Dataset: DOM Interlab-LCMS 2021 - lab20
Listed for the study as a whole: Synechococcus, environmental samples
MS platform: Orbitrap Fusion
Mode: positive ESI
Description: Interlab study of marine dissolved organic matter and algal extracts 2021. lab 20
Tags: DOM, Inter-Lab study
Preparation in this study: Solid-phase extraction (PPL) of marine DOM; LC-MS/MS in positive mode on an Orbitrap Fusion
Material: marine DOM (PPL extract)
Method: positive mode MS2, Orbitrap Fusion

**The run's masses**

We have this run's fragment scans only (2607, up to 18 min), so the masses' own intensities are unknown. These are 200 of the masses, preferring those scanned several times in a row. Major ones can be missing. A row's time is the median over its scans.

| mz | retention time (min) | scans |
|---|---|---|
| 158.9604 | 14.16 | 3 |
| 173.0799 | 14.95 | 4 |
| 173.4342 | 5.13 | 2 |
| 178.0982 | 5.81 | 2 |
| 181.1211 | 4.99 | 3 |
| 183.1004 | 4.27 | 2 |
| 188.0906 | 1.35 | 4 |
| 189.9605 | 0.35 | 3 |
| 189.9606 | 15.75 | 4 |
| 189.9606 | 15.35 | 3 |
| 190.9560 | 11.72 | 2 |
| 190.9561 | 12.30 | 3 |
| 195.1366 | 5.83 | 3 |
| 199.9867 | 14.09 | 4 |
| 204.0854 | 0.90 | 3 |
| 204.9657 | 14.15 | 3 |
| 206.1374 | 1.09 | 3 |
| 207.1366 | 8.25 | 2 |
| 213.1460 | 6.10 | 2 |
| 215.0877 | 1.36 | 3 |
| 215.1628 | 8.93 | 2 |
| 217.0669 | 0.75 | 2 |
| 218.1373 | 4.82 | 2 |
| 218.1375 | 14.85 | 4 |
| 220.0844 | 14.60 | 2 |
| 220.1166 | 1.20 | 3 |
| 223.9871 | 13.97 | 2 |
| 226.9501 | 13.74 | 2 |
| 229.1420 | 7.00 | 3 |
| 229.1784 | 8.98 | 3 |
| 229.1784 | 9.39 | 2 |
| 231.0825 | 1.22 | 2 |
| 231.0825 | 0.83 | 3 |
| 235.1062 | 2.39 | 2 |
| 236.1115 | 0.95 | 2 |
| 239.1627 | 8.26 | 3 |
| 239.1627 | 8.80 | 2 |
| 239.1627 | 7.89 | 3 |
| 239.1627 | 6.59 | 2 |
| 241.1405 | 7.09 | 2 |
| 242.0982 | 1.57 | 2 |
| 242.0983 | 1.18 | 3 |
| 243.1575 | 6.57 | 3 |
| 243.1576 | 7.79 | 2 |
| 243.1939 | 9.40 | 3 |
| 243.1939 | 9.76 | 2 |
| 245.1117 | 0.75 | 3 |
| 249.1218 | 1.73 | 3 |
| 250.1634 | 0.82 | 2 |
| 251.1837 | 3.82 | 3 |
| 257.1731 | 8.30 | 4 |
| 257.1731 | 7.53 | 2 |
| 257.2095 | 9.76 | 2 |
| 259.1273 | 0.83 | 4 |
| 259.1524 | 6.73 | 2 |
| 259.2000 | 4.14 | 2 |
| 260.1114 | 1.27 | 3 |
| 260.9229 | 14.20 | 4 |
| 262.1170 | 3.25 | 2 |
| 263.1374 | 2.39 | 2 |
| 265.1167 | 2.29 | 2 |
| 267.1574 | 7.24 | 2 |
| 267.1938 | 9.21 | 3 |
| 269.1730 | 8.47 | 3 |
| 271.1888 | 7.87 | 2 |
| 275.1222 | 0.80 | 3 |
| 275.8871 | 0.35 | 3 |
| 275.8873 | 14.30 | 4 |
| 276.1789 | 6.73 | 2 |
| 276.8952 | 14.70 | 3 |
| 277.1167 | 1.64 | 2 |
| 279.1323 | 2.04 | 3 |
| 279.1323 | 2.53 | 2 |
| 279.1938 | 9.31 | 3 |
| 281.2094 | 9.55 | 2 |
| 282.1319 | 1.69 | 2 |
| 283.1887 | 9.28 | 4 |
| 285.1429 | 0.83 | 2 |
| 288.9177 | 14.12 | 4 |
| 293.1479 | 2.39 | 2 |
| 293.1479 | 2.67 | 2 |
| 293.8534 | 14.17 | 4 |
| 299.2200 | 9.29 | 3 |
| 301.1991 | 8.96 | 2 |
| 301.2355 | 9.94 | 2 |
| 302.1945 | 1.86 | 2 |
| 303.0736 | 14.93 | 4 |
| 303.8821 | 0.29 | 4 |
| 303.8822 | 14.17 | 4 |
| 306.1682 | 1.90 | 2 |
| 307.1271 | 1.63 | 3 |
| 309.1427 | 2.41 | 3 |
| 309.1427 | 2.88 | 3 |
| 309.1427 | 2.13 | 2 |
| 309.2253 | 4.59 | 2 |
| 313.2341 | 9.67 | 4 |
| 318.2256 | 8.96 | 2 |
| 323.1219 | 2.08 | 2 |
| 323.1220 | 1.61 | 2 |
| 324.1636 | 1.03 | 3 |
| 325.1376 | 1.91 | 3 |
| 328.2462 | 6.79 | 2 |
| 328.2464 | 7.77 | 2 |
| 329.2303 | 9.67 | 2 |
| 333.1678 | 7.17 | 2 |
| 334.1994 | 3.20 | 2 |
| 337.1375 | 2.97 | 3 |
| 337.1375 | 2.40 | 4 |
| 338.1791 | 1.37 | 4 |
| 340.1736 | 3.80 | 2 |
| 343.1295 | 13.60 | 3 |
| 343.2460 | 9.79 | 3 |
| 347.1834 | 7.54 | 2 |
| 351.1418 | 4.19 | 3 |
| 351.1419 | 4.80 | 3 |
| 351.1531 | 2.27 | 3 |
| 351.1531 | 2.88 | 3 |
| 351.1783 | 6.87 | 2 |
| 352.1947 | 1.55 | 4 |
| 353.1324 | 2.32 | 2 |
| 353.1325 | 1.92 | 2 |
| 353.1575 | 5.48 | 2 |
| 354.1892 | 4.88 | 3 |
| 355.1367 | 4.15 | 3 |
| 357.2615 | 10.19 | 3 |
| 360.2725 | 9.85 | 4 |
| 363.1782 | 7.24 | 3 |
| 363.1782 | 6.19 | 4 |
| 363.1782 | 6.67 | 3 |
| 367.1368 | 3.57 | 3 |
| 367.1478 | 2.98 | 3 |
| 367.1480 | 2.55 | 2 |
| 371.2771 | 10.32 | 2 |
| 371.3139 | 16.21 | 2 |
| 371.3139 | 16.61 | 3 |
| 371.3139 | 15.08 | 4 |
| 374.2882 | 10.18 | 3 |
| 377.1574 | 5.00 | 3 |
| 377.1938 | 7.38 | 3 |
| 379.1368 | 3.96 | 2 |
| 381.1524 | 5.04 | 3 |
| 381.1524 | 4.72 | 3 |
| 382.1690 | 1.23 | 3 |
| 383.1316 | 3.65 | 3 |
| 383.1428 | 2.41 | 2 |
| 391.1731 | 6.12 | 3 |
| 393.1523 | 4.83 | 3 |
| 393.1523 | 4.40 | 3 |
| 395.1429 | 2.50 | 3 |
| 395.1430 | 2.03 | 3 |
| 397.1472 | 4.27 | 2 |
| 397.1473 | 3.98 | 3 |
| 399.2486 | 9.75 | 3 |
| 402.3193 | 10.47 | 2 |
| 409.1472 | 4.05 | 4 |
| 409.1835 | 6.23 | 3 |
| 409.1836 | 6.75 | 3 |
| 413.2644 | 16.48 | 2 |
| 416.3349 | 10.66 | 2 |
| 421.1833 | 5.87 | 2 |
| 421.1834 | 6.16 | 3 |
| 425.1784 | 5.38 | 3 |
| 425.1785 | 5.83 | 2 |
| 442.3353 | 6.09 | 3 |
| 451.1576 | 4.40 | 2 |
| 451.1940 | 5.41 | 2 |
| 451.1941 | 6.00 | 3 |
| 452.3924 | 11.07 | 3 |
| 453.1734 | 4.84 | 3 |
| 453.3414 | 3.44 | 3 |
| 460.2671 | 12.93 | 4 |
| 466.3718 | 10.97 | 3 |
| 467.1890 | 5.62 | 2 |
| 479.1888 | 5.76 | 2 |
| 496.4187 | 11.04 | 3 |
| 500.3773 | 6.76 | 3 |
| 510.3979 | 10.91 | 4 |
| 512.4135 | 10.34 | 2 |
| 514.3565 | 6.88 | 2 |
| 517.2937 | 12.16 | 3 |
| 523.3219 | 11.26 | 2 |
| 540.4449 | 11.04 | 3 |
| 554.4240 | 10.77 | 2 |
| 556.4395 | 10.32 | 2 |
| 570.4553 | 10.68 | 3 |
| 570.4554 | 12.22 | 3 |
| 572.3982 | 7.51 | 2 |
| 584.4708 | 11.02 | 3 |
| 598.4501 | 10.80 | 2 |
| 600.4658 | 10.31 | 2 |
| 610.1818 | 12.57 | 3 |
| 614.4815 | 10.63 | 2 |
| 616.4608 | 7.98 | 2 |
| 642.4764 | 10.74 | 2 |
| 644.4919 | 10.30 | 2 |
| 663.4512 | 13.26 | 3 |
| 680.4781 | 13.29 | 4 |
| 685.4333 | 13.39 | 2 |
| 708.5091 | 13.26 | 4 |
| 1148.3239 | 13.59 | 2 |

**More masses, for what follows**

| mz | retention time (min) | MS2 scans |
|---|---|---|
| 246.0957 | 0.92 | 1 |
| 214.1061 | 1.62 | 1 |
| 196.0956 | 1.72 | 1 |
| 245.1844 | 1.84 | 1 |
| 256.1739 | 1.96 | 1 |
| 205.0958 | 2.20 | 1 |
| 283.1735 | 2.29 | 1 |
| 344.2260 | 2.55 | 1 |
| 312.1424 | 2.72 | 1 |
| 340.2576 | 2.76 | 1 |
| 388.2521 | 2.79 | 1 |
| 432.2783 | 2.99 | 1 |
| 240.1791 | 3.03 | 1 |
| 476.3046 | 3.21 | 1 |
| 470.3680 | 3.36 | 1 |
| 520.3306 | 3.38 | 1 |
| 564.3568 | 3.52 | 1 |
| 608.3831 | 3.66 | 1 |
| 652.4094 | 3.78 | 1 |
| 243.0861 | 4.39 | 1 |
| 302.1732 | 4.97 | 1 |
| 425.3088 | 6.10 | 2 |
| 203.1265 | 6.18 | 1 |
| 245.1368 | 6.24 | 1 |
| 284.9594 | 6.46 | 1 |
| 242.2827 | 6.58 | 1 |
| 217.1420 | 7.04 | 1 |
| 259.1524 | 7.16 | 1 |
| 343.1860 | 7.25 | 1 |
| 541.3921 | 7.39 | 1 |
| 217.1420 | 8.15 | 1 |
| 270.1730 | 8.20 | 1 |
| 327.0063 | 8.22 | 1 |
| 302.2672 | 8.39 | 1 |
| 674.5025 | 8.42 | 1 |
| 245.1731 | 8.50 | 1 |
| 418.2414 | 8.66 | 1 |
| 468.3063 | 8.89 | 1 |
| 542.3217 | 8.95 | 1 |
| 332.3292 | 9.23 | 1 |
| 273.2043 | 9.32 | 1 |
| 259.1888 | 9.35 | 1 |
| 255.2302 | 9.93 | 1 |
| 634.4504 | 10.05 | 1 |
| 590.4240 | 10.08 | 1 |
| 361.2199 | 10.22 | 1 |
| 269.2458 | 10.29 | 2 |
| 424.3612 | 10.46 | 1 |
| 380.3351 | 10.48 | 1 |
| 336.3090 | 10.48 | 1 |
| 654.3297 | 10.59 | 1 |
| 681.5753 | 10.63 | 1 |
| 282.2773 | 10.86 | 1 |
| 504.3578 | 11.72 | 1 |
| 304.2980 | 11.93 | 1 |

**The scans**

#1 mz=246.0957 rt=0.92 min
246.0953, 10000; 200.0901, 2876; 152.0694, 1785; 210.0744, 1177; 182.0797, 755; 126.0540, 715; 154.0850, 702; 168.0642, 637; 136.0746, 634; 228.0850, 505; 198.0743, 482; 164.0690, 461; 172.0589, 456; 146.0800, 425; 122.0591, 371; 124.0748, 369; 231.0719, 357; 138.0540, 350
[M+H]+ of C10H15NO6; best candidate, uncertain: Mycosporine glycine, COC1=C(NCC(=O)O)CC(O)(CO)CC1=O.
Structure candidates for C10H15NO6 [M+H]+, most likely first: Mycosporine glycine, COC1=C(NCC(=O)O)CC(O)(CO)CC1=O: 0.53 | other: 0.47
Peak formulas, by exact mass: 246.0953 precursor | 231.0719 C9H13NO6+• | 228.0850 C10H14NO5+ (loss of H2O) | 210.0744 C10H12NO4+ (loss of 2 H2O) | 200.0901 C9H14NO4+ (loss of CH2O2) | 198.0743 C9H12NO4+ (loss of CH4O2) | 182.0797 C9H12NO3+ (loss of CH2O2 + H2O) | 172.0589 C7H10NO4+ (loss of C3H6O2) | 168.0642 C8H10NO3+ (loss of C2H6O3) | 164.0690 C9H10NO2+ | 154.0850 C8H12NO2+ (loss of C2H4O4) | 152.0694 C8H10NO2+ (loss of C2H6O4) | 146.0800 C6H12NO3+ (loss of C4H4O3) | 138.0540 C7H8NO2+ (loss of C3H8O4) | 136.0746 C8H10NO+ (loss of C2H6O5) | 126.0540 C6H8NO2+ (loss of C4H8O4) | 124.0748 C7H10NO+ (loss of C3H6O5) | 122.0591 C7H8NO+ (loss of C3H8O5)

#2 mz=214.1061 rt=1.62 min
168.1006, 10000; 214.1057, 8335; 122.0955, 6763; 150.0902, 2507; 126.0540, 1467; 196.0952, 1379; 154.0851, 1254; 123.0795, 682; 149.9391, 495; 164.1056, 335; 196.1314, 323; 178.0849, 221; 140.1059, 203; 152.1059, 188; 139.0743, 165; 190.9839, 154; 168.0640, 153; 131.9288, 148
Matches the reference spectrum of kainic acid. Formula C10H15NO4, ion [M+H]+, structure C(=O)(O)CC1C(C(=C)C)CNC1C(=O)O. No standard was run, so an isomer is possible.
Peak formulas, by exact mass: 214.1057 precursor | 196.0952 C10H14NO3+ (loss of H2O) | 168.1006 C9H14NO2+ (loss of CH2O2) | 154.0851 C8H12NO2+ (piece *C1C(C(=C)C)CNC1C(=O)O) | 150.0902 C9H12NO+ (loss of CH2O2 + H2O) | 126.0540 C6H8NO2+ (loss of C4H8O2) | 123.0795 C8H11O+ (loss of C2H5NO3) | 122.0955 C8H12N+ (loss of C2H4O4)

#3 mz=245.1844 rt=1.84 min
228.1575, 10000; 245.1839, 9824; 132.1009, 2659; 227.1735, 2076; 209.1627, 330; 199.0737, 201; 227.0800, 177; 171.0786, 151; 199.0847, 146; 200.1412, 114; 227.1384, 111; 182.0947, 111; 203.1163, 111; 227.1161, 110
[M+H]+ of C12H24N2O3; best candidate, uncertain: N-(6-aminohexanoyl)-6-aminohexanoic acid, NCCCCCC(=O)NCCCCCC(=O)O.
Structure candidates for C12H24N2O3 [M+H]+, most likely first: N-(6-aminohexanoyl)-6-aminohexanoic acid, NCCCCCC(=O)NCCCCCC(=O)O: 0.67 | other: 0.33
Peak formulas, by exact mass: 245.1839 precursor | 228.1575 C12H22NO3+ (loss of NH3) | 227.1735 C12H23N2O2+ (loss of H2O) | 132.1009 C6H14NO2+ (loss of C6H11NO)

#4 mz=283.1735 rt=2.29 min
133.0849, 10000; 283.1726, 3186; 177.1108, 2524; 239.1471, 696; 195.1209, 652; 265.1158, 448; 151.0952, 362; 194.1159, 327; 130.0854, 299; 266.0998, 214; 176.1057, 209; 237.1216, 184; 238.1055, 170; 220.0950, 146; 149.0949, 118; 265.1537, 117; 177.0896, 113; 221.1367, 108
Hexaethylene glycol, OCCOCCOCCOCCOCCOCCO; C12H26O7, [M+H]+. No standard was run.
Structure candidates for C12H26O7 [M+H]+, most likely first: Hexaethylene glycol, OCCOCCOCCOCCOCCOCCO: 0.95 | other: 0.05
Peak formulas, by exact mass: 283.1726 precursor | 239.1471 C10H23O6+ (loss of C2H4O) | 195.1209 C8H19O5+ (piece *OCCOCCOCCOCCO) | 177.1108 C8H17O4+ (piece *CCOCCOCCOCCO) | 133.0849 C6H13O3+ (piece *CCOCCOCCO)

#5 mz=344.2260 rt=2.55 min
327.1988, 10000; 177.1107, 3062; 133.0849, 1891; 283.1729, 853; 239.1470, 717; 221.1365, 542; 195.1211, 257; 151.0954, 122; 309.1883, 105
heptaethylene glycol, OCCOCCOCCOCCOCCOCCOCCO; C14H30O8, [M+NH4]+. No standard was run. Likely class: Organooxygen compounds.
Structure candidates for C14H30O8 [M+NH4]+, most likely first: heptaethylene glycol, OCCOCCOCCOCCOCCOCCOCCO: 0.94 | other: 0.06
Peak formulas, by exact mass: 327.1988 C14H31O8+ (loss of NH3) | 283.1729 C12H27O7+ (piece *OCCOCCOCCOCCOCCOCCO) | 239.1470 C10H23O6+ (piece *OCCOCCOCCOCCOCCO) | 177.1107 C8H17O4+ (piece *CCOCCOCCOCCO) | 133.0849 C6H13O3+ (piece *CCOCCOCCO)

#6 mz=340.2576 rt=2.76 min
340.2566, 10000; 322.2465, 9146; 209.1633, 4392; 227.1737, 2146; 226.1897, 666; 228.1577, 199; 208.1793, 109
[M+H]+ of C18H33N3O3, probably O=C1CCCCCNC(=O)CCCCCNC(=O)CCCCCN1. Likely class: Lactams.
Structure candidates for C18H33N3O3 [M+H]+, most likely first: O=C1CCCCCNC(=O)CCCCCNC(=O)CCCCCN1: 0.74 | other: 0.26
Peak formulas, by exact mass: 340.2566 precursor | 322.2465 C18H32N3O2+ (loss of H2O) | 227.1737 C12H23N2O2+ (loss of C6H11NO) | 226.1897 C12H24N3O+ (loss of C6H10O2) | 209.1633 C12H21N2O+ (loss of C6H13NO2)

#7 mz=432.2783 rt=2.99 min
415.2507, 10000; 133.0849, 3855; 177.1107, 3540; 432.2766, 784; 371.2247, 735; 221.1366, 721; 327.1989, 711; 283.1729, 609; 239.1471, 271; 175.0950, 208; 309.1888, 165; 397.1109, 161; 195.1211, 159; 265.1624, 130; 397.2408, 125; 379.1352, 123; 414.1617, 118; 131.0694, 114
[M+NH4]+ of C18H38O10, probably Nonaethylene glycol, OCCOCCOCCOCCOCCOCCOCCOCCOCCO. Likely class: Organooxygen compounds.
Structure candidates for C18H38O10 [M+NH4]+, most likely first: Nonaethylene glycol, OCCOCCOCCOCCOCCOCCOCCOCCOCCO: 0.89 | other: 0.11
Peak formulas, by exact mass: 432.2766 precursor | 415.2507 C18H39O10+ (loss of NH3) | 371.2247 C16H35O9+ (piece *OCCOCCOCCOCCOCCOCCOCCOCCO) | 327.1989 C14H31O8+ (piece *OCCOCCOCCOCCOCCOCCOCCO) | 283.1729 C12H27O7+ (piece *OCCOCCOCCOCCOCCOCCO) | 221.1366 C10H21O5+ (piece *CCOCCOCCOCCOCCO) | 177.1107 C8H17O4+ (piece *CCOCCOCCOCCO) | 133.0849 C6H13O3+ (piece *CCOCCOCCO)

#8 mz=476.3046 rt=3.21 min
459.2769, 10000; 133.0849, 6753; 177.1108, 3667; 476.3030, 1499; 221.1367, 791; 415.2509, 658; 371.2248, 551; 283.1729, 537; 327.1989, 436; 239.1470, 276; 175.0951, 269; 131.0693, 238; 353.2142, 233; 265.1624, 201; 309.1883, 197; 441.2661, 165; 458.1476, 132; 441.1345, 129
[M+NH4]+ of C20H42O11, probably decaethylene glycol, OCCOCCOCCOCCOCCOCCOCCOCCOCCOCCO. Likely class: Organooxygen compounds.
Structure candidates for C20H42O11 [M+NH4]+, most likely first: decaethylene glycol, OCCOCCOCCOCCOCCOCCOCCOCCOCCOCCO: 0.85 | other: 0.15
Peak formulas, by exact mass: 476.3030 precursor | 459.2769 C20H43O11+ (loss of NH3) | 415.2509 C18H39O10+ (piece *OCCOCCOCCOCCOCCOCCOCCOCCOCCO) | 371.2248 C16H35O9+ (piece *OCCOCCOCCOCCOCCOCCOCCOCCO) | 327.1989 C14H31O8+ (piece *OCCOCCOCCOCCOCCOCCOCCO) | 283.1729 C12H27O7+ (piece *OCCOCCOCCOCCOCCOCCO) | 221.1367 C10H21O5+ (piece *CCOCCOCCOCCOCCO) | 177.1108 C8H17O4+ (piece *CCOCCOCCOCCO) | 133.0849 C6H13O3+ (piece *CCOCCOCCO)

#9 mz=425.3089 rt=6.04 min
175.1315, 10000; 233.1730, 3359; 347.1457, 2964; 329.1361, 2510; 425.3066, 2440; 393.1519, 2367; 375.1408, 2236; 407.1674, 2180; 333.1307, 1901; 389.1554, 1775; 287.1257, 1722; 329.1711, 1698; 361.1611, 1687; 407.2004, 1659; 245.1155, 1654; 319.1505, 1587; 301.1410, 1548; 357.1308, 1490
[M+H]+ of C21H44O8, probably PPG (7), CC(O)COC(C)COC(C)COC(C)COC(C)COC(C)COC(C)CO. Much of the strong signal is not assigned to this ion.

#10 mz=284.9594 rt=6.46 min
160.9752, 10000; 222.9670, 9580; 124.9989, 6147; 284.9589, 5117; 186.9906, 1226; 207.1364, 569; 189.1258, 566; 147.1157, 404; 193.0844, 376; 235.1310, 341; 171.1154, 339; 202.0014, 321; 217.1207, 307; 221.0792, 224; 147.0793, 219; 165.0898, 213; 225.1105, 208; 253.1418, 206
[M+H]+ of C6H12Cl3O4P, probably Tris(2-chloroethyl) phosphate, O=P(OCCCl)(OCCCl)OCCCl.
Structure candidates for C6H12Cl3O4P [M+H]+, most likely first: Tris(2-chloroethyl) phosphate, O=P(OCCCl)(OCCCl)OCCCl: 0.81 | other: 0.19

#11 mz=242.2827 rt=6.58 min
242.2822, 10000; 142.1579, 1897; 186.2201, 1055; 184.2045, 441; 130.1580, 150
Tetrabutylammonium, CCCC[N+](CCCC)(CCCC)CCCC; C16H36N, [M]+. No standard was run. Likely class: Organonitrogen compounds.
Structure candidates for C16H36N [M]+, most likely first: Tetrabutylammonium, CCCC[N+](CCCC)(CCCC)CCCC: 0.95 | other: 0.05
Peak formulas, by exact mass: 242.2822 precursor | 186.2201 C12H28N+ (loss of C4H8) | 184.2045 C12H26N+ (loss of C4H10) | 142.1579 C9H20N+ (loss of C7H16) | 130.1580 C8H20N+ (loss of C8H16)

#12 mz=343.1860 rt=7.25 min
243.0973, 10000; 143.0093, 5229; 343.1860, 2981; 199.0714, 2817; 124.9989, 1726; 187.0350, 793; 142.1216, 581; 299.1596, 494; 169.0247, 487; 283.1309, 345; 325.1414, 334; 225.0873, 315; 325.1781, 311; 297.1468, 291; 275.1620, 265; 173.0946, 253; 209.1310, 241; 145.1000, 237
[M+H]+ of C14H31O7P; a weak lead is bis(2-butoxyethyl) 2-hydroxyethyl phosphate, CCCCOCCOP(=O)(OCCO)OCCOCCCC or something close to it.
Structure candidates for C14H31O7P [M+H]+, most likely first: bis(2-butoxyethyl) 2-hydroxyethyl phosphate, CCCCOCCOP(=O)(OCCO)OCCOCCCC: 0.16 | other: 0.84
Peak formulas, by exact mass: 343.1860 precursor | 299.1596 C12H28O6P+ (loss of C2H4O) | 243.0973 C8H20O6P+ (loss of C6H12O) | 199.0714 C6H16O5P+ (loss of C8H16O2) | 187.0350 C4H12O6P+ (loss of C10H20O) | 169.0247 C4H10O5P+ (loss of C10H22O2) | 143.0093 C2H8O5P+ | 124.9989 C2H6O4P+

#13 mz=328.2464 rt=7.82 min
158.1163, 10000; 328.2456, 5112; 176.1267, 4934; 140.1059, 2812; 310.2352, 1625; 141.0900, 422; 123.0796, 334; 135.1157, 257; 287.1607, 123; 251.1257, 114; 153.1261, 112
Level 2: C18H33NO4 | [M+H]+ | CC(C)CC1NC(=O)CCCCCCCC(C)OC(=O)CC1O.
Peak formulas, by exact mass: 328.2456 precursor | 310.2352 C18H32NO3+ (loss of H2O) | 176.1267 C8H18NO3+ (loss of C10H16O) | 158.1163 C8H16NO2+ (loss of C10H18O2) | 140.1059 C8H14NO+ (loss of C10H20O3) | 135.1157 C10H15+ (loss of C8H19NO4) | 123.0796 C8H11O+

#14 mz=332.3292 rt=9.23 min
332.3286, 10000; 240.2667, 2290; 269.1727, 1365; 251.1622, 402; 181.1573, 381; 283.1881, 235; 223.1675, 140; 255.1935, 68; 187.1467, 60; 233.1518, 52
[M]+ of C23H42N; probably Benzyl-dimethyl-tetradecylammonium, CCCCCCCCCCCCCC[N+](C)(C)Cc1ccccc1 or a near isomer.

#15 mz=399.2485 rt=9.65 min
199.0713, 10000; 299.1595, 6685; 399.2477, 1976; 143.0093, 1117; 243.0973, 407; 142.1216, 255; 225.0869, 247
[M+H]+ of Tri(butoxyethyl)phosphate (C18H39O7P); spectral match. C(CC)COCCOP(=O)(OCCOCCCC)OCCOCCCC The spectrum does not separate it from CCCCOC(C)OP(=O)(OC(C)OCCCC)OC(C)OCCCC.
Peak formulas, by exact mass: 399.2477 precursor | 299.1595 C12H28O6P+ (loss of C6H12O) | 243.0973 C8H20O6P+ (loss of C10H20O) | 225.0869 C8H18O5P+ (loss of C10H22O2) | 199.0713 C6H16O5P+ | 143.0093 C2H8O5P+

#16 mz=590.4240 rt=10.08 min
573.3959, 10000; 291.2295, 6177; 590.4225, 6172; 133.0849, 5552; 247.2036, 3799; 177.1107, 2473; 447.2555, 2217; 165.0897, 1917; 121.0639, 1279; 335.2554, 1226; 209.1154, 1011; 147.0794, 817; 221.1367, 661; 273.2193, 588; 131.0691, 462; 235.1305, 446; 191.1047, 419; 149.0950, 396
[M+NH4]+ of C31H56O9; a weak lead is CCCCCCCCCc1ccc(OCCOCCOCCOCCOCCOCCOCCOCCO)cc1 or something close to it.
Structure candidates for C31H56O9 [M+NH4]+, most likely first: CCCCCCC(C)(C)c1ccc(OCCOCCOCCOCCOCCOCCOCCOCCO)cc1: 0.19 | CCCCCCCCCc1ccc(OCCOCCOCCOCCOCCOCCOCCOCCO)cc1: 0.19 | other: 0.62
Peak formulas, by exact mass: 590.4225 precursor | 573.3959 C31H57O9+ (loss of NH3) | 447.2555 C22H39O9+ (loss of C9H21N) | 291.2295 C19H31O2+ | 273.2193 C19H29O+ | 247.2036 C17H27O+ | 235.1305 C14H19O3+ | 209.1154 C12H17O3+ | 191.1047 C12H15O2+ | 165.0897 C10H13O2+ | 147.0794 C10H11O+ | 131.0691 C6H11O3+ | 121.0639 C8H9O+

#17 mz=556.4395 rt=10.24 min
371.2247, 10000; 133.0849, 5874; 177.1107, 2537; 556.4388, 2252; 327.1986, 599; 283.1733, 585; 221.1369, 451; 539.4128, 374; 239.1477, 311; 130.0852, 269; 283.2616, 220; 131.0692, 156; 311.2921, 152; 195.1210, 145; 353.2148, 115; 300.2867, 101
[M+NH4]+ of C28H58O9; a weak lead is Octaethylene glycol monododecyl ether, CCCCCCCCCCCCOCCOCCOCCOCCOCCOCCOCCOCCO or something close to it.
Peak formulas, by exact mass: 556.4388 precursor | 371.2247 C16H35O9+ (loss of C12H27N) | 327.1986 C14H31O8+ | 283.1733 C12H27O7+ | 221.1369 C10H21O5+ | 177.1107 C8H17O4+ | 133.0849 C6H13O3+

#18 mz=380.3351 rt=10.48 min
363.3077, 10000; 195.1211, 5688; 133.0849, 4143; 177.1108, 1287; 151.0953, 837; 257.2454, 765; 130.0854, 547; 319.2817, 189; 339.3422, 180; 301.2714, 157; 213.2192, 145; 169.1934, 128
[M+NH4]+ of C20H42O5; probably 3,6,9,12-Tetraoxatetracosan-1-ol, CCCCCCCCCCCCOCCOCCOCCOCCO or a near isomer.
Peak formulas, by exact mass: 363.3077 C20H43O5+ (loss of NH3) | 195.1211 C8H19O5+ (loss of C12H27N) | 151.0953 C6H15O4+

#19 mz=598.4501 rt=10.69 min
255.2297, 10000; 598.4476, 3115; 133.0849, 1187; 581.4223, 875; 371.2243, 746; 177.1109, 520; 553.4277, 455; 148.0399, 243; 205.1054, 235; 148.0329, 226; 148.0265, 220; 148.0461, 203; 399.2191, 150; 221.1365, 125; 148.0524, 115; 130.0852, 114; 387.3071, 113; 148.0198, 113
[M+NH4]+ of C30H60O10; probably CCCCCCCCCCCCCC(=O)OCCOCCOCCOCCOCCOCCOCCOCCO or a near isomer.
Peak formulas, by exact mass: 598.4476 precursor | 581.4223 C30H61O10+ (loss of NH3) | 553.4277 C29H61O9+ (loss of CH3NO) | 371.2243 C16H35O9+ | 255.2297 C16H31O2+ | 177.1109 C8H17O4+ | 133.0849 C6H13O3+

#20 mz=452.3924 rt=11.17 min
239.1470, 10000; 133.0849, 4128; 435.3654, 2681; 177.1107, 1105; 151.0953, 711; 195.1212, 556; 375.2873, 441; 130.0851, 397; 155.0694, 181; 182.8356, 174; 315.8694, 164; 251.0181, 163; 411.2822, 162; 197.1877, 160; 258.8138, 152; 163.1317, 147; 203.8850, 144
[M+NH4]+ of C24H50O6; a weak lead is CCCCCCCCCCCCCCOCCOCCOCCOCCOCCO or something close to it. Likely class: Organooxygen compounds.
Structure candidates for C24H50O6 [M+NH4]+, most likely first: CCCCCCCCCCCCCCOCCOCCOCCOCCOCCO: 0.43 | CCCCCCCCCCCCC(C)OCCOCCOCCOCCOCCO (in silico): 0.05 | other: 0.52
Peak formulas, by exact mass: 435.3654 C24H51O6+ (loss of NH3) | 239.1470 C10H23O6+ | 195.1212 C8H19O5+ | 151.0953 C6H15O4+

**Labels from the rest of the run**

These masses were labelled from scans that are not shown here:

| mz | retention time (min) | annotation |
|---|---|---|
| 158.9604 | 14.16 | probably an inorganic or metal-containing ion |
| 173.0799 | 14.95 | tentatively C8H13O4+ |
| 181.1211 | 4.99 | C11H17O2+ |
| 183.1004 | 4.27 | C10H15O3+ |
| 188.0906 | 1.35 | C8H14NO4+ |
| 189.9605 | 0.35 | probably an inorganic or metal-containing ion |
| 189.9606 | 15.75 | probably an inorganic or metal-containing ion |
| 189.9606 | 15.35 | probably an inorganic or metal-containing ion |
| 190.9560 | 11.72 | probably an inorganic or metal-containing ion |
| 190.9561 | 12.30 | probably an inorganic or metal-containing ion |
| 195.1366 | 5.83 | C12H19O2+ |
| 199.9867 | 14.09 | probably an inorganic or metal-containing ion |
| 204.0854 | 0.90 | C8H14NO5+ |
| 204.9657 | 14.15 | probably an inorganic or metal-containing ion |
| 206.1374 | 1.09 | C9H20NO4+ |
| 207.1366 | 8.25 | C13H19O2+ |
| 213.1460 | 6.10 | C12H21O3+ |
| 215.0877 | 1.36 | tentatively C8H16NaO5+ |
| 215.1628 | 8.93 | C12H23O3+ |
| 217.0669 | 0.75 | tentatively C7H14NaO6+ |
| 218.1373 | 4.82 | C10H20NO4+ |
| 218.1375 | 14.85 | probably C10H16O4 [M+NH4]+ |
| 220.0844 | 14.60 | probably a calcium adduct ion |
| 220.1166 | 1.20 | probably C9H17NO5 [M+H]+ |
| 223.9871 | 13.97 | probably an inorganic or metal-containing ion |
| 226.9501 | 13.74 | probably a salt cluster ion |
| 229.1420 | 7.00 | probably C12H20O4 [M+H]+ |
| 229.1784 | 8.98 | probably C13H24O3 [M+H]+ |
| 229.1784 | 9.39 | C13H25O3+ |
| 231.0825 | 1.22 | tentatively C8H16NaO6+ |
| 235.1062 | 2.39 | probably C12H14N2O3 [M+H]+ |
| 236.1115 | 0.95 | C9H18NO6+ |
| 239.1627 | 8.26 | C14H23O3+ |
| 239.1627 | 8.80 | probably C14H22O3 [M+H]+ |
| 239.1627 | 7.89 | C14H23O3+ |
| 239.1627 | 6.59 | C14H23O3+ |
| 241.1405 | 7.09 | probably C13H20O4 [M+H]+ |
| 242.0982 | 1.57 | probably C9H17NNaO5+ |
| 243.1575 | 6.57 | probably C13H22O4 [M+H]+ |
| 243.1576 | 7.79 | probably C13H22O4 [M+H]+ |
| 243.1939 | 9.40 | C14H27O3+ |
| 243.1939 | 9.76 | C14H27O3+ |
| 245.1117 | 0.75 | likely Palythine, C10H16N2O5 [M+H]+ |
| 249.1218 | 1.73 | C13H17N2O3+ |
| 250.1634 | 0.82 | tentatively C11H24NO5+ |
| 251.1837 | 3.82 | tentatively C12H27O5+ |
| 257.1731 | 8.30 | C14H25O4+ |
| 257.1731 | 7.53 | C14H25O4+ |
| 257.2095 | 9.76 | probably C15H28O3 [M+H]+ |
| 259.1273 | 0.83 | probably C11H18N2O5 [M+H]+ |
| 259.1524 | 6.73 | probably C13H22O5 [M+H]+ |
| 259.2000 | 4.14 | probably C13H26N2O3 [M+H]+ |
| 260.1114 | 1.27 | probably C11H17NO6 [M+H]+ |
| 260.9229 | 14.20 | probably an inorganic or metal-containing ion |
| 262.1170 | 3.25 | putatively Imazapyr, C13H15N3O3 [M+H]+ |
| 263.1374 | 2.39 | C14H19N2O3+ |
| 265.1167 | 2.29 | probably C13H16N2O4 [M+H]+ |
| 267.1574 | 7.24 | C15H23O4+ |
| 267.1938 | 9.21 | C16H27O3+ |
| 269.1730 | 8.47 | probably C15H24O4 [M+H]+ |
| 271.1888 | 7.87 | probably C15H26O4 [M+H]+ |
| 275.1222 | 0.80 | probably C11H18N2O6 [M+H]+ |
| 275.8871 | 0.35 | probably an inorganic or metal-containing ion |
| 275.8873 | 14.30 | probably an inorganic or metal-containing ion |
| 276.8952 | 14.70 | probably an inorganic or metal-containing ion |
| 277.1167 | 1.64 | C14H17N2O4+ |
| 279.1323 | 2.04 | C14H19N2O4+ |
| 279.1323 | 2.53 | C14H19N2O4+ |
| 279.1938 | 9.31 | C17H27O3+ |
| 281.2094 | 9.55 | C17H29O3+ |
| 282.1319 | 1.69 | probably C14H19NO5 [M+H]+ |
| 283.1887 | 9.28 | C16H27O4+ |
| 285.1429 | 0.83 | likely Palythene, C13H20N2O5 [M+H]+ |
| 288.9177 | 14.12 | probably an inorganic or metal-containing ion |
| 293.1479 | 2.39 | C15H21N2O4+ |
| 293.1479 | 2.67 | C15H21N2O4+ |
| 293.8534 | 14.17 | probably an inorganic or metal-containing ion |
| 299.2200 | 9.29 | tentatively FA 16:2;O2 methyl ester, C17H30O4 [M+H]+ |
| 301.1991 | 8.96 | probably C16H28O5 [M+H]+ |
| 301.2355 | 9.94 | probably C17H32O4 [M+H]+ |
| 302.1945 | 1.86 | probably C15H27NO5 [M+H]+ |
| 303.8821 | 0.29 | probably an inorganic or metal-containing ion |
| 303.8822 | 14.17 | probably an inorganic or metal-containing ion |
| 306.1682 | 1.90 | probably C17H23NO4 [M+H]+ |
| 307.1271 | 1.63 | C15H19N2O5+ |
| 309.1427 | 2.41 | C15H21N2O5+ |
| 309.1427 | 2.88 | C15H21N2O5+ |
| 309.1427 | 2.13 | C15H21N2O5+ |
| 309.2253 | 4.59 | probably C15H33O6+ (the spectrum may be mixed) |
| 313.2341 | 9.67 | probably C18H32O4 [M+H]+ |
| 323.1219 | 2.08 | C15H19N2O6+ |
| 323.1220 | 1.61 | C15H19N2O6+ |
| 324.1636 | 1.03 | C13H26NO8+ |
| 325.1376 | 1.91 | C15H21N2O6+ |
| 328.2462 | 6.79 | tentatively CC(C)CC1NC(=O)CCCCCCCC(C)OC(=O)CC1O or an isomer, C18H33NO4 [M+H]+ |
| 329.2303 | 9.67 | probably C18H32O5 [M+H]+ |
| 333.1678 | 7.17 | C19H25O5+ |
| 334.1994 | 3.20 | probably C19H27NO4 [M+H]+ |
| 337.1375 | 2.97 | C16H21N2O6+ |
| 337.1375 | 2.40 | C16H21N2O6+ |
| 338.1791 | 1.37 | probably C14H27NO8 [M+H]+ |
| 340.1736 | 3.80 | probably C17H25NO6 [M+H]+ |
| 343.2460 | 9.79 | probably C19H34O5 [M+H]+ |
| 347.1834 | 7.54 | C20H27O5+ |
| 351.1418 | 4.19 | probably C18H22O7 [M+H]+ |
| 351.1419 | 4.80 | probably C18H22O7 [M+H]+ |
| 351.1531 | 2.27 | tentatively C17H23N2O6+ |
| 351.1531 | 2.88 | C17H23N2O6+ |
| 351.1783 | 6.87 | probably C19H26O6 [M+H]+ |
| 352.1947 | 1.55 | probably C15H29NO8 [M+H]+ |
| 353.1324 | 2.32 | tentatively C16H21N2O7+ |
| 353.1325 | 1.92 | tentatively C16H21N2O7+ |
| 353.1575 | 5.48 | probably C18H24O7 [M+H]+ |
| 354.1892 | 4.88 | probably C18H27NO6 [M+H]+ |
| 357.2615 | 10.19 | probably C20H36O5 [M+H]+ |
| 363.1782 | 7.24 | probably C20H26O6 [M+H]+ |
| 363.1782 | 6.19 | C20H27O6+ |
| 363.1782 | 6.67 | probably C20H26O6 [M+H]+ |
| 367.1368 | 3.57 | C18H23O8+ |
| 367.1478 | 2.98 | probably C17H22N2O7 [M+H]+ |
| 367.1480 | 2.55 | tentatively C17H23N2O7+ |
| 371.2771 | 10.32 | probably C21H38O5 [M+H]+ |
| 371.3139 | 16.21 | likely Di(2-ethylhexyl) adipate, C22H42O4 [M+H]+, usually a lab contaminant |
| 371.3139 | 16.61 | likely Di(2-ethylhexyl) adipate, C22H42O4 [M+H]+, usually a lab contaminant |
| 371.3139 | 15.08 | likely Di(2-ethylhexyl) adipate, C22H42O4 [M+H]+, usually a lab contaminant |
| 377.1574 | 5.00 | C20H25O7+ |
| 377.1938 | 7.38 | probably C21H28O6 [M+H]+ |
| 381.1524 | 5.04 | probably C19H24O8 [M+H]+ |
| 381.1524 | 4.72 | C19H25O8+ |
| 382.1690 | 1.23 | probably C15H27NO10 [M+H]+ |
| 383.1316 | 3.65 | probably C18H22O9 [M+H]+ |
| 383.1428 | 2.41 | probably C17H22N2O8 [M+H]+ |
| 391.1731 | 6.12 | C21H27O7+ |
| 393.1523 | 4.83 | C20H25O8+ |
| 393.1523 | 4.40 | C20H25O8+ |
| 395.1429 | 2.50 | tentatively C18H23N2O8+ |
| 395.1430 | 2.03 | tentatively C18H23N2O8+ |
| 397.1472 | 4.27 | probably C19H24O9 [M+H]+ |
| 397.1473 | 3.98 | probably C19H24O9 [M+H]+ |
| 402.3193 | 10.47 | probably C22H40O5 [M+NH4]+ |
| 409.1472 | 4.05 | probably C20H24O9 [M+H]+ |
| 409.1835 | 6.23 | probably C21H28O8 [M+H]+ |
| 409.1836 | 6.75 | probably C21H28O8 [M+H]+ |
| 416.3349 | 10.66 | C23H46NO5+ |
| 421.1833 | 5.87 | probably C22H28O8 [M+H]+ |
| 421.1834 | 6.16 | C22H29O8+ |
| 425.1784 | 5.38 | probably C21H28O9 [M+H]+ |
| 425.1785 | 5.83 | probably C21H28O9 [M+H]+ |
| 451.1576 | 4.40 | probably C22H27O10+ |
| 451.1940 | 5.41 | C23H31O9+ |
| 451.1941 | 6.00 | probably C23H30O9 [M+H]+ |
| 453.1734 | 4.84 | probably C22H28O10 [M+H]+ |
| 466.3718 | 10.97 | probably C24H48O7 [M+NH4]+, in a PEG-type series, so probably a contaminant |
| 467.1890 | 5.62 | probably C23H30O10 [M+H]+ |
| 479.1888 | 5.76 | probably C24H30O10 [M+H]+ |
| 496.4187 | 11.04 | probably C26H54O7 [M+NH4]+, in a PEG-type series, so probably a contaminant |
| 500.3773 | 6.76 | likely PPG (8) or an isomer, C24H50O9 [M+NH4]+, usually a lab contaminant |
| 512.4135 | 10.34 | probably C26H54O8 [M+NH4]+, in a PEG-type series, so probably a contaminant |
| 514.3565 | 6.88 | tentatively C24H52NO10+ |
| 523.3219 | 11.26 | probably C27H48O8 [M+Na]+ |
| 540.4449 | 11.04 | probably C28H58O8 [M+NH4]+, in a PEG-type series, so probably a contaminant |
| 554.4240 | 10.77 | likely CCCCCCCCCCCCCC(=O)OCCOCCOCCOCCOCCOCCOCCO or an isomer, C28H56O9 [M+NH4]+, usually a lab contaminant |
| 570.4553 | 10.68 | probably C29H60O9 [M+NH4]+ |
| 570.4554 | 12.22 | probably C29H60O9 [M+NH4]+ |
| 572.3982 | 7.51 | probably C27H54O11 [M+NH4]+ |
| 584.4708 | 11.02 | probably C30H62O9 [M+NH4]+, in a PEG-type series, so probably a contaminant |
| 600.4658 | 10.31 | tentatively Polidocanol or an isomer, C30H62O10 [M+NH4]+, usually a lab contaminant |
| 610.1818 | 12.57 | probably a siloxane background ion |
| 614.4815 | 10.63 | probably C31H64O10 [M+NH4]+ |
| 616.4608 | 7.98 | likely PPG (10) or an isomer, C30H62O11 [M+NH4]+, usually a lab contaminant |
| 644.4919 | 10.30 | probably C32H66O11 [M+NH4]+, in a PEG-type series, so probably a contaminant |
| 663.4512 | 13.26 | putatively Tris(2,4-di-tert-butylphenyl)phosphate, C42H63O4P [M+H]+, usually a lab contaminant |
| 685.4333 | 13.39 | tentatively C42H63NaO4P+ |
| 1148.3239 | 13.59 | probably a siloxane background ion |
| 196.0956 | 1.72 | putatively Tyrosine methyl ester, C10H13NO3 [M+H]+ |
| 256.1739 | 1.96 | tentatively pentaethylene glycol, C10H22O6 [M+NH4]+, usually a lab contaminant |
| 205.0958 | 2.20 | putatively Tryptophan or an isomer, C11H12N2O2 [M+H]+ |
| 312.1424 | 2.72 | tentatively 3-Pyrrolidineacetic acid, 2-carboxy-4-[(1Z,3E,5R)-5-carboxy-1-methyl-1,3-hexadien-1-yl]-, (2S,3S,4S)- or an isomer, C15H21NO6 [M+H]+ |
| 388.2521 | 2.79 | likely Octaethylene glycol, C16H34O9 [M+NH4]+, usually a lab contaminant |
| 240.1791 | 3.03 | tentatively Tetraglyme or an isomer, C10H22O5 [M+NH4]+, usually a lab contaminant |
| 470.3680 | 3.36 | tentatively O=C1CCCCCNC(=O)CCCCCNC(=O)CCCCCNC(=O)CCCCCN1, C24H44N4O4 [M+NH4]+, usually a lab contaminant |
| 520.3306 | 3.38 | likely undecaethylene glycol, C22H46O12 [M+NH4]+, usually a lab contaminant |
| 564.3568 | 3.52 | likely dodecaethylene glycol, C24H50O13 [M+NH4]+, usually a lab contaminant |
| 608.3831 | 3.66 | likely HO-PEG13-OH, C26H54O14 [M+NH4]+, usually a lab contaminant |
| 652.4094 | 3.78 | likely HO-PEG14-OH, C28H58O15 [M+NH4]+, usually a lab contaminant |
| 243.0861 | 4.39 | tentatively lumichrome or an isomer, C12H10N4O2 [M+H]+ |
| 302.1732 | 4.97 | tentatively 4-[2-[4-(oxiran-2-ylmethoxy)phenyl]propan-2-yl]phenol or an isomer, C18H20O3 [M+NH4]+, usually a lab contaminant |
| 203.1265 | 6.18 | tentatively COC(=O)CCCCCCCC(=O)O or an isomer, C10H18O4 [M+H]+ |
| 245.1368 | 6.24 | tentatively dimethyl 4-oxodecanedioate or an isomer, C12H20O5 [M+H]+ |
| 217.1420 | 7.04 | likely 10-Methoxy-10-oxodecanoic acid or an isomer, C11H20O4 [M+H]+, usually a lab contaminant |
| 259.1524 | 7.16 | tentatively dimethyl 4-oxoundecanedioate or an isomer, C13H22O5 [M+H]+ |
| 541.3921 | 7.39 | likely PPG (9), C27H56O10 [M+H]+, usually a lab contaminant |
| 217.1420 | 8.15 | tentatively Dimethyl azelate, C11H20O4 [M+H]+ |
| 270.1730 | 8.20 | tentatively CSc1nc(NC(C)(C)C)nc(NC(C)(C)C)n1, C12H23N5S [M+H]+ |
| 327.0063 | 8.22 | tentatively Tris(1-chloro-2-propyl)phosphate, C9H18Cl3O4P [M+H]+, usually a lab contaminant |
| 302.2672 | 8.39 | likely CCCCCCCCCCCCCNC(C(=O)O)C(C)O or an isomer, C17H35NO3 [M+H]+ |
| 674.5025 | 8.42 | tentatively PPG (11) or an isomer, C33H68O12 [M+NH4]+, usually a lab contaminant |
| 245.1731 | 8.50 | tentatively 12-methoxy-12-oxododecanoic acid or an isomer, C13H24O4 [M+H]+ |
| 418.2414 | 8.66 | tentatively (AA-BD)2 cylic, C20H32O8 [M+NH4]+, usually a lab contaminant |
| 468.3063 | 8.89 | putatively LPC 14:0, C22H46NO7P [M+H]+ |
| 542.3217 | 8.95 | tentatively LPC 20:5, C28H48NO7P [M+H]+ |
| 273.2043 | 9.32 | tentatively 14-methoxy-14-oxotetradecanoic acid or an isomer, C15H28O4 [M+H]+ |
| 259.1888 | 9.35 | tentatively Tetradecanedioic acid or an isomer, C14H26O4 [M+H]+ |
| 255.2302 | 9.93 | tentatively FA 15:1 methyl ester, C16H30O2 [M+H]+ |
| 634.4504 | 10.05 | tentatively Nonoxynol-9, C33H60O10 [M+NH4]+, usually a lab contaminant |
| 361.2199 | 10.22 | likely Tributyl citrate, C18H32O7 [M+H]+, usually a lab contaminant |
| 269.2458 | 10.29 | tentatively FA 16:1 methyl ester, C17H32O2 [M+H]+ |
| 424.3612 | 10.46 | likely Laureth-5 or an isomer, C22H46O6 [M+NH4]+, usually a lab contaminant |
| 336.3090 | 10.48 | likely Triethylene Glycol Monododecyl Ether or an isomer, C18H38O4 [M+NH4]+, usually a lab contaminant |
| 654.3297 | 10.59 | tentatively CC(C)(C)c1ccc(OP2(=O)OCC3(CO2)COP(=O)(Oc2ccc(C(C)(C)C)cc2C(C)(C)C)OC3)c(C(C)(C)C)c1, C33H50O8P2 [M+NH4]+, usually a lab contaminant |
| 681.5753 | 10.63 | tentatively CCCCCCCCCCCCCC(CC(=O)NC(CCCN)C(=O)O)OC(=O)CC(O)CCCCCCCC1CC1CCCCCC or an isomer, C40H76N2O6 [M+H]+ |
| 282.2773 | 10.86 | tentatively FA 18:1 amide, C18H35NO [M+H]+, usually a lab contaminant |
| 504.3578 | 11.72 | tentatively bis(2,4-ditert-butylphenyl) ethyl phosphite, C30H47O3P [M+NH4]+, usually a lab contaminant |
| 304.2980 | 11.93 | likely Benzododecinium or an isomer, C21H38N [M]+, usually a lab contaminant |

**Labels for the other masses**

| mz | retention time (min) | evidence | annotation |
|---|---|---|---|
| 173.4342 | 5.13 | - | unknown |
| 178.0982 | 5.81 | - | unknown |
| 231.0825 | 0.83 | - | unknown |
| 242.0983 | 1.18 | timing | probably [M+Na]+ of the molecule that gives 220.1166 (C9H17NO5) |
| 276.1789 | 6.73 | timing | probably [M+NH4]+ of the molecule that gives 259.1524 (C13H22O5) |
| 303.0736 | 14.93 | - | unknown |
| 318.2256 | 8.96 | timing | probably [M+NH4]+ of the molecule that gives 301.1991 (C16H28O5) |
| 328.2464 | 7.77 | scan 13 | putatively CC(C)CC1NC(=O)CCCCCCCC(C)OC(=O)CC1O, C18H33NO4 [M+H]+ |
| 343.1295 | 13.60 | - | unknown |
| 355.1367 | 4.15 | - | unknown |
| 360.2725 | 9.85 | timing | probably [M+NH4]+ of the molecule that gives 343.2460 (C19H34O5) |
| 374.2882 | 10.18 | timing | probably [M+NH4]+ of the molecule that gives 357.2615 (C20H36O5) |
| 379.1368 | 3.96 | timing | probably [M+H-H2O]+ of the molecule that gives 397.1473 (C19H24O9) |
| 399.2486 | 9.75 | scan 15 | putatively Tri(butoxyethyl)phosphate or an isomer, C18H39O7P [M+H]+, usually a lab contaminant |
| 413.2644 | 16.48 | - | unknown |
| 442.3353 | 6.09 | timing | probably [M+NH4]+ of the molecule that gives 425.3088 (likely PPG (7)), usually a lab contaminant |
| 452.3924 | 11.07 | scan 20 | tentatively CCCCCCCCCCCCCCOCCOCCOCCOCCOCCO or an isomer, C24H50O6 [M+NH4]+, usually a lab contaminant |
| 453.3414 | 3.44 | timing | probably [M+H]+ of the molecule that gives 470.3680 (tentatively O=C1CCCCCNC(=O)CCCCCNC(=O)CCCCCNC(=O)CCCCCN1), usually a lab contaminant |
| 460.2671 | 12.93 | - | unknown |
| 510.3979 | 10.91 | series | likely an ethoxylated polymer, one of a series 44.026 Da apart in neutral mass |
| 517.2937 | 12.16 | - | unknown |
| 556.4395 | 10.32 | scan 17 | tentatively Octaethylene glycol monododecyl ether or an isomer, C28H58O9 [M+NH4]+, usually a lab contaminant |
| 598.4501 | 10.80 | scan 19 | likely CCCCCCCCCCCCCC(=O)OCCOCCOCCOCCOCCOCCOCCOCCO or an isomer, C30H60O10 [M+NH4]+, usually a lab contaminant |
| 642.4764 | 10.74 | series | likely an ethoxylated polymer, one of a series 44.026 Da apart in neutral mass |
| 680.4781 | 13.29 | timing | probably [M+NH4]+ of the molecule that gives 663.4512 (putatively Tris(2,4-di-tert-butylphenyl)phosphate), usually a lab contaminant |
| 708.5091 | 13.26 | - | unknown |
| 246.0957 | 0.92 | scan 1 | tentatively Mycosporine glycine, C10H15NO6 [M+H]+ |
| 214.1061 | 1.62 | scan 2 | putatively kainic acid, C10H15NO4 [M+H]+ |
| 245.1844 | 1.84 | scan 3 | tentatively N-(6-aminohexanoyl)-6-aminohexanoic acid, C12H24N2O3 [M+H]+, usually a lab contaminant |
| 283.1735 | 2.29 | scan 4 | Hexaethylene glycol, C12H26O7 [M+H]+, usually a lab contaminant |
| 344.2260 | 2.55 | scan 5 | heptaethylene glycol, C14H30O8 [M+NH4]+, usually a lab contaminant |
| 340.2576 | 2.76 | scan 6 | likely O=C1CCCCCNC(=O)CCCCCNC(=O)CCCCCN1, C18H33N3O3 [M+H]+, usually a lab contaminant |
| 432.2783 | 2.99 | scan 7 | likely Nonaethylene glycol, C18H38O10 [M+NH4]+, usually a lab contaminant |
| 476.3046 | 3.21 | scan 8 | likely decaethylene glycol, C20H42O11 [M+NH4]+, usually a lab contaminant |
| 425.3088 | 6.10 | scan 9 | likely PPG (7), C21H44O8 [M+H]+ (the spectrum may be mixed), usually a lab contaminant |
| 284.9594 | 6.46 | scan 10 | likely Tris(2-chloroethyl) phosphate, C6H12Cl3O4P [M+H]+, usually a lab contaminant |
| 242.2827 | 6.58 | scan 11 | Tetrabutylammonium, C16H36N [M]+, usually a lab contaminant |
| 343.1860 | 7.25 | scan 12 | tentatively bis(2-butoxyethyl) 2-hydroxyethyl phosphate or an isomer, C14H31O7P [M+H]+, usually a lab contaminant |
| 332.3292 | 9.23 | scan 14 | likely Benzyl-dimethyl-tetradecylammonium or an isomer, C23H42N [M]+, usually a lab contaminant |
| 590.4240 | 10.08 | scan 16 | tentatively CCCCCCCCCc1ccc(OCCOCCOCCOCCOCCOCCOCCOCCO)cc1 or an isomer, C31H56O9 [M+NH4]+, usually a lab contaminant |
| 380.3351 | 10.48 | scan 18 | likely 3,6,9,12-Tetraoxatetracosan-1-ol or an isomer, C20H42O5 [M+NH4]+, usually a lab contaminant |

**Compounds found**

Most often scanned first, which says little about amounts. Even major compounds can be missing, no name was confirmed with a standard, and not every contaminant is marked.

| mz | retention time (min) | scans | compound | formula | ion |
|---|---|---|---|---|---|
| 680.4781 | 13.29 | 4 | putatively Tris(2,4-di-tert-butylphenyl)phosphate, usually a lab contaminant | C42H63O4P | probably [M+NH4]+ |
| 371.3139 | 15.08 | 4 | likely Di(2-ethylhexyl) adipate, usually a lab contaminant | C22H42O4 | [M+H]+ |
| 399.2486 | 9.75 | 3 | putatively Tri(butoxyethyl)phosphate or an isomer, usually a lab contaminant | C18H39O7P | [M+H]+ |
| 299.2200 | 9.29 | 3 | tentatively FA 16:2;O2 methyl ester | C17H30O4 | [M+H]+ |
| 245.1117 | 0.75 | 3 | likely Palythine | C10H16N2O5 | [M+H]+ |
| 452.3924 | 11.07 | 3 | tentatively CCCCCCCCCCCCCCOCCOCCOCCOCCOCCO or an isomer, usually a lab contaminant | C24H50O6 | [M+NH4]+ |
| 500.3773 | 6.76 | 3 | likely PPG (8) or an isomer, usually a lab contaminant | C24H50O9 | [M+NH4]+ |
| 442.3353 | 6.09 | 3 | likely PPG (7) (the spectrum may be mixed), usually a lab contaminant | C21H44O8 | probably [M+NH4]+ |
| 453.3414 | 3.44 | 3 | tentatively O=C1CCCCCNC(=O)CCCCCNC(=O)CCCCCNC(=O)CCCCCN1, usually a lab contaminant | C24H44N4O4 | probably [M+H]+ |
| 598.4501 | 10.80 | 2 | likely CCCCCCCCCCCCCC(=O)OCCOCCOCCOCCOCCOCCOCCOCCO or an isomer, usually a lab contaminant | C30H60O10 | [M+NH4]+ |
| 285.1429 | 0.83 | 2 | likely Palythene | C13H20N2O5 | [M+H]+ |
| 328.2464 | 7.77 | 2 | putatively CC(C)CC1NC(=O)CCCCCCCC(C)OC(=O)CC1O | C18H33NO4 | [M+H]+ |
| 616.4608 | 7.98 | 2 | likely PPG (10) or an isomer, usually a lab contaminant | C30H62O11 | [M+NH4]+ |
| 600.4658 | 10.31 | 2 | tentatively Polidocanol or an isomer, usually a lab contaminant | C30H62O10 | [M+NH4]+ |
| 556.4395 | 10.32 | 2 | tentatively Octaethylene glycol monododecyl ether or an isomer, usually a lab contaminant | C28H58O9 | [M+NH4]+ |
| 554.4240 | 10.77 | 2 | likely CCCCCCCCCCCCCC(=O)OCCOCCOCCOCCOCCOCCOCCO or an isomer, usually a lab contaminant | C28H56O9 | [M+NH4]+ |
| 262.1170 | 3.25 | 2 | putatively Imazapyr | C13H15N3O3 | [M+H]+ |
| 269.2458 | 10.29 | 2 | tentatively FA 16:1 methyl ester | C17H32O2 | [M+H]+ |
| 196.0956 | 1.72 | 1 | putatively Tyrosine methyl ester | C10H13NO3 | [M+H]+ |
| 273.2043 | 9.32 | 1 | tentatively 14-methoxy-14-oxotetradecanoic acid or an isomer | C15H28O4 | [M+H]+ |
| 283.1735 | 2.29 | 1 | Hexaethylene glycol, usually a lab contaminant | C12H26O7 | [M+H]+ |
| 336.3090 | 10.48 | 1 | likely Triethylene Glycol Monododecyl Ether or an isomer, usually a lab contaminant | C18H38O4 | [M+NH4]+ |
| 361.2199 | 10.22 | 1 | likely Tributyl citrate, usually a lab contaminant | C18H32O7 | [M+H]+ |
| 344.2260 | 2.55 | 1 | heptaethylene glycol, usually a lab contaminant | C14H30O8 | [M+NH4]+ |
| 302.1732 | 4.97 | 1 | tentatively 4-[2-[4-(oxiran-2-ylmethoxy)phenyl]propan-2-yl]phenol or an isomer, usually a lab contaminant | C18H20O3 | [M+NH4]+ |
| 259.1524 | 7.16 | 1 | tentatively dimethyl 4-oxoundecanedioate or an isomer | C13H22O5 | [M+H]+ |
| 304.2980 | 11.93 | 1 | likely Benzododecinium or an isomer, usually a lab contaminant | C21H38N | [M]+ |
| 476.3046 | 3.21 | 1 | likely decaethylene glycol, usually a lab contaminant | C20H42O11 | [M+NH4]+ |
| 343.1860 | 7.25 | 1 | tentatively bis(2-butoxyethyl) 2-hydroxyethyl phosphate or an isomer, usually a lab contaminant | C14H31O7P | [M+H]+ |
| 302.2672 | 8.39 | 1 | likely CCCCCCCCCCCCCNC(C(=O)O)C(C)O or an isomer | C17H35NO3 | [M+H]+ |
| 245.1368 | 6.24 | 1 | tentatively dimethyl 4-oxodecanedioate or an isomer | C12H20O5 | [M+H]+ |
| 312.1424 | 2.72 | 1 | tentatively 3-Pyrrolidineacetic acid, 2-carboxy-4-[(1Z,3E,5R)-5-carboxy-1-methyl-1,3-hexadien-1-yl]-, (2S,3S,4S)- or an isomer | C15H21NO6 | [M+H]+ |
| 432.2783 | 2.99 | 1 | likely Nonaethylene glycol, usually a lab contaminant | C18H38O10 | [M+NH4]+ |
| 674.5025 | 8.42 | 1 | tentatively PPG (11) or an isomer, usually a lab contaminant | C33H68O12 | [M+NH4]+ |
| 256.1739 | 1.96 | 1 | tentatively pentaethylene glycol, usually a lab contaminant | C10H22O6 | [M+NH4]+ |
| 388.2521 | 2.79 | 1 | likely Octaethylene glycol, usually a lab contaminant | C16H34O9 | [M+NH4]+ |
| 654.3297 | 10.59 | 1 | tentatively CC(C)(C)c1ccc(OP2(=O)OCC3(CO2)COP(=O)(Oc2ccc(C(C)(C)C)cc2C(C)(C)C)OC3)c(C(C)(C)C)c1, usually a lab contaminant | C33H50O8P2 | [M+NH4]+ |
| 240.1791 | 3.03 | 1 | tentatively Tetraglyme or an isomer, usually a lab contaminant | C10H22O5 | [M+NH4]+ |
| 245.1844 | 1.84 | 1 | tentatively N-(6-aminohexanoyl)-6-aminohexanoic acid, usually a lab contaminant | C12H24N2O3 | [M+H]+ |
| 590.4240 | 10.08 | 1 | tentatively CCCCCCCCCc1ccc(OCCOCCOCCOCCOCCOCCOCCOCCO)cc1 or an isomer, usually a lab contaminant | C31H56O9 | [M+NH4]+ |
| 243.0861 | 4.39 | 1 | tentatively lumichrome or an isomer | C12H10N4O2 | [M+H]+ |
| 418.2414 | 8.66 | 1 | tentatively (AA-BD)2 cylic, usually a lab contaminant | C20H32O8 | [M+NH4]+ |
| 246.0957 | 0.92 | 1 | tentatively Mycosporine glycine | C10H15NO6 | [M+H]+ |
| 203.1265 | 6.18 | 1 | tentatively COC(=O)CCCCCCCC(=O)O or an isomer | C10H18O4 | [M+H]+ |
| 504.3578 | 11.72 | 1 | tentatively bis(2,4-ditert-butylphenyl) ethyl phosphite, usually a lab contaminant | C30H47O3P | [M+NH4]+ |
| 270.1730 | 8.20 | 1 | tentatively CSc1nc(NC(C)(C)C)nc(NC(C)(C)C)n1 | C12H23N5S | [M+H]+ |
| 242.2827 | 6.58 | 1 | Tetrabutylammonium, usually a lab contaminant | C16H36N | [M]+ |
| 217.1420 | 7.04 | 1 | likely 10-Methoxy-10-oxodecanoic acid or an isomer, usually a lab contaminant | C11H20O4 | [M+H]+ |
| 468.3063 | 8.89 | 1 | putatively LPC 14:0 | C22H46NO7P | [M+H]+ |
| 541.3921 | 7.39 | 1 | likely PPG (9), usually a lab contaminant | C27H56O10 | [M+H]+ |
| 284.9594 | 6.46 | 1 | likely Tris(2-chloroethyl) phosphate, usually a lab contaminant | C6H12Cl3O4P | [M+H]+ |
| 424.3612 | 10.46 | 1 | likely Laureth-5 or an isomer, usually a lab contaminant | C22H46O6 | [M+NH4]+ |
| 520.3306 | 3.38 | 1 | likely undecaethylene glycol, usually a lab contaminant | C22H46O12 | [M+NH4]+ |
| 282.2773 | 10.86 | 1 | tentatively FA 18:1 amide, usually a lab contaminant | C18H35NO | [M+H]+ |
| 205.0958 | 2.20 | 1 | putatively Tryptophan or an isomer | C11H12N2O2 | [M+H]+ |
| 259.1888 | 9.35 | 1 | tentatively Tetradecanedioic acid or an isomer | C14H26O4 | [M+H]+ |
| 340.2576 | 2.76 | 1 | likely O=C1CCCCCNC(=O)CCCCCNC(=O)CCCCCN1, usually a lab contaminant | C18H33N3O3 | [M+H]+ |
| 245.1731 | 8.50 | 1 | tentatively 12-methoxy-12-oxododecanoic acid or an isomer | C13H24O4 | [M+H]+ |
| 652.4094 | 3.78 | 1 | likely HO-PEG14-OH, usually a lab contaminant | C28H58O15 | [M+NH4]+ |
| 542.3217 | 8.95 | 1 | tentatively LPC 20:5 | C28H48NO7P | [M+H]+ |
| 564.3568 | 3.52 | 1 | likely dodecaethylene glycol, usually a lab contaminant | C24H50O13 | [M+NH4]+ |
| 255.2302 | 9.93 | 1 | tentatively FA 15:1 methyl ester | C16H30O2 | [M+H]+ |
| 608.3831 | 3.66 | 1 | likely HO-PEG13-OH, usually a lab contaminant | C26H54O14 | [M+NH4]+ |
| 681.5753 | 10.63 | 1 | tentatively CCCCCCCCCCCCCC(CC(=O)NC(CCCN)C(=O)O)OC(=O)CC(O)CCCCCCCC1CC1CCCCCC or an isomer | C40H76N2O6 | [M+H]+ |
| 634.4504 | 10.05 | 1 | tentatively Nonoxynol-9, usually a lab contaminant | C33H60O10 | [M+NH4]+ |
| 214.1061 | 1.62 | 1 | putatively kainic acid | C10H15NO4 | [M+H]+ |
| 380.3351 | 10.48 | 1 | likely 3,6,9,12-Tetraoxatetracosan-1-ol or an isomer, usually a lab contaminant | C20H42O5 | [M+NH4]+ |
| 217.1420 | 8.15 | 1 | tentatively Dimethyl azelate | C11H20O4 | [M+H]+ |
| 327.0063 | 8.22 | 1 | tentatively Tris(1-chloro-2-propyl)phosphate, usually a lab contaminant | C9H18Cl3O4P | [M+H]+ |
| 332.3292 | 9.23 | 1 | likely Benzyl-dimethyl-tetradecylammonium or an isomer, usually a lab contaminant | C23H42N | [M]+ |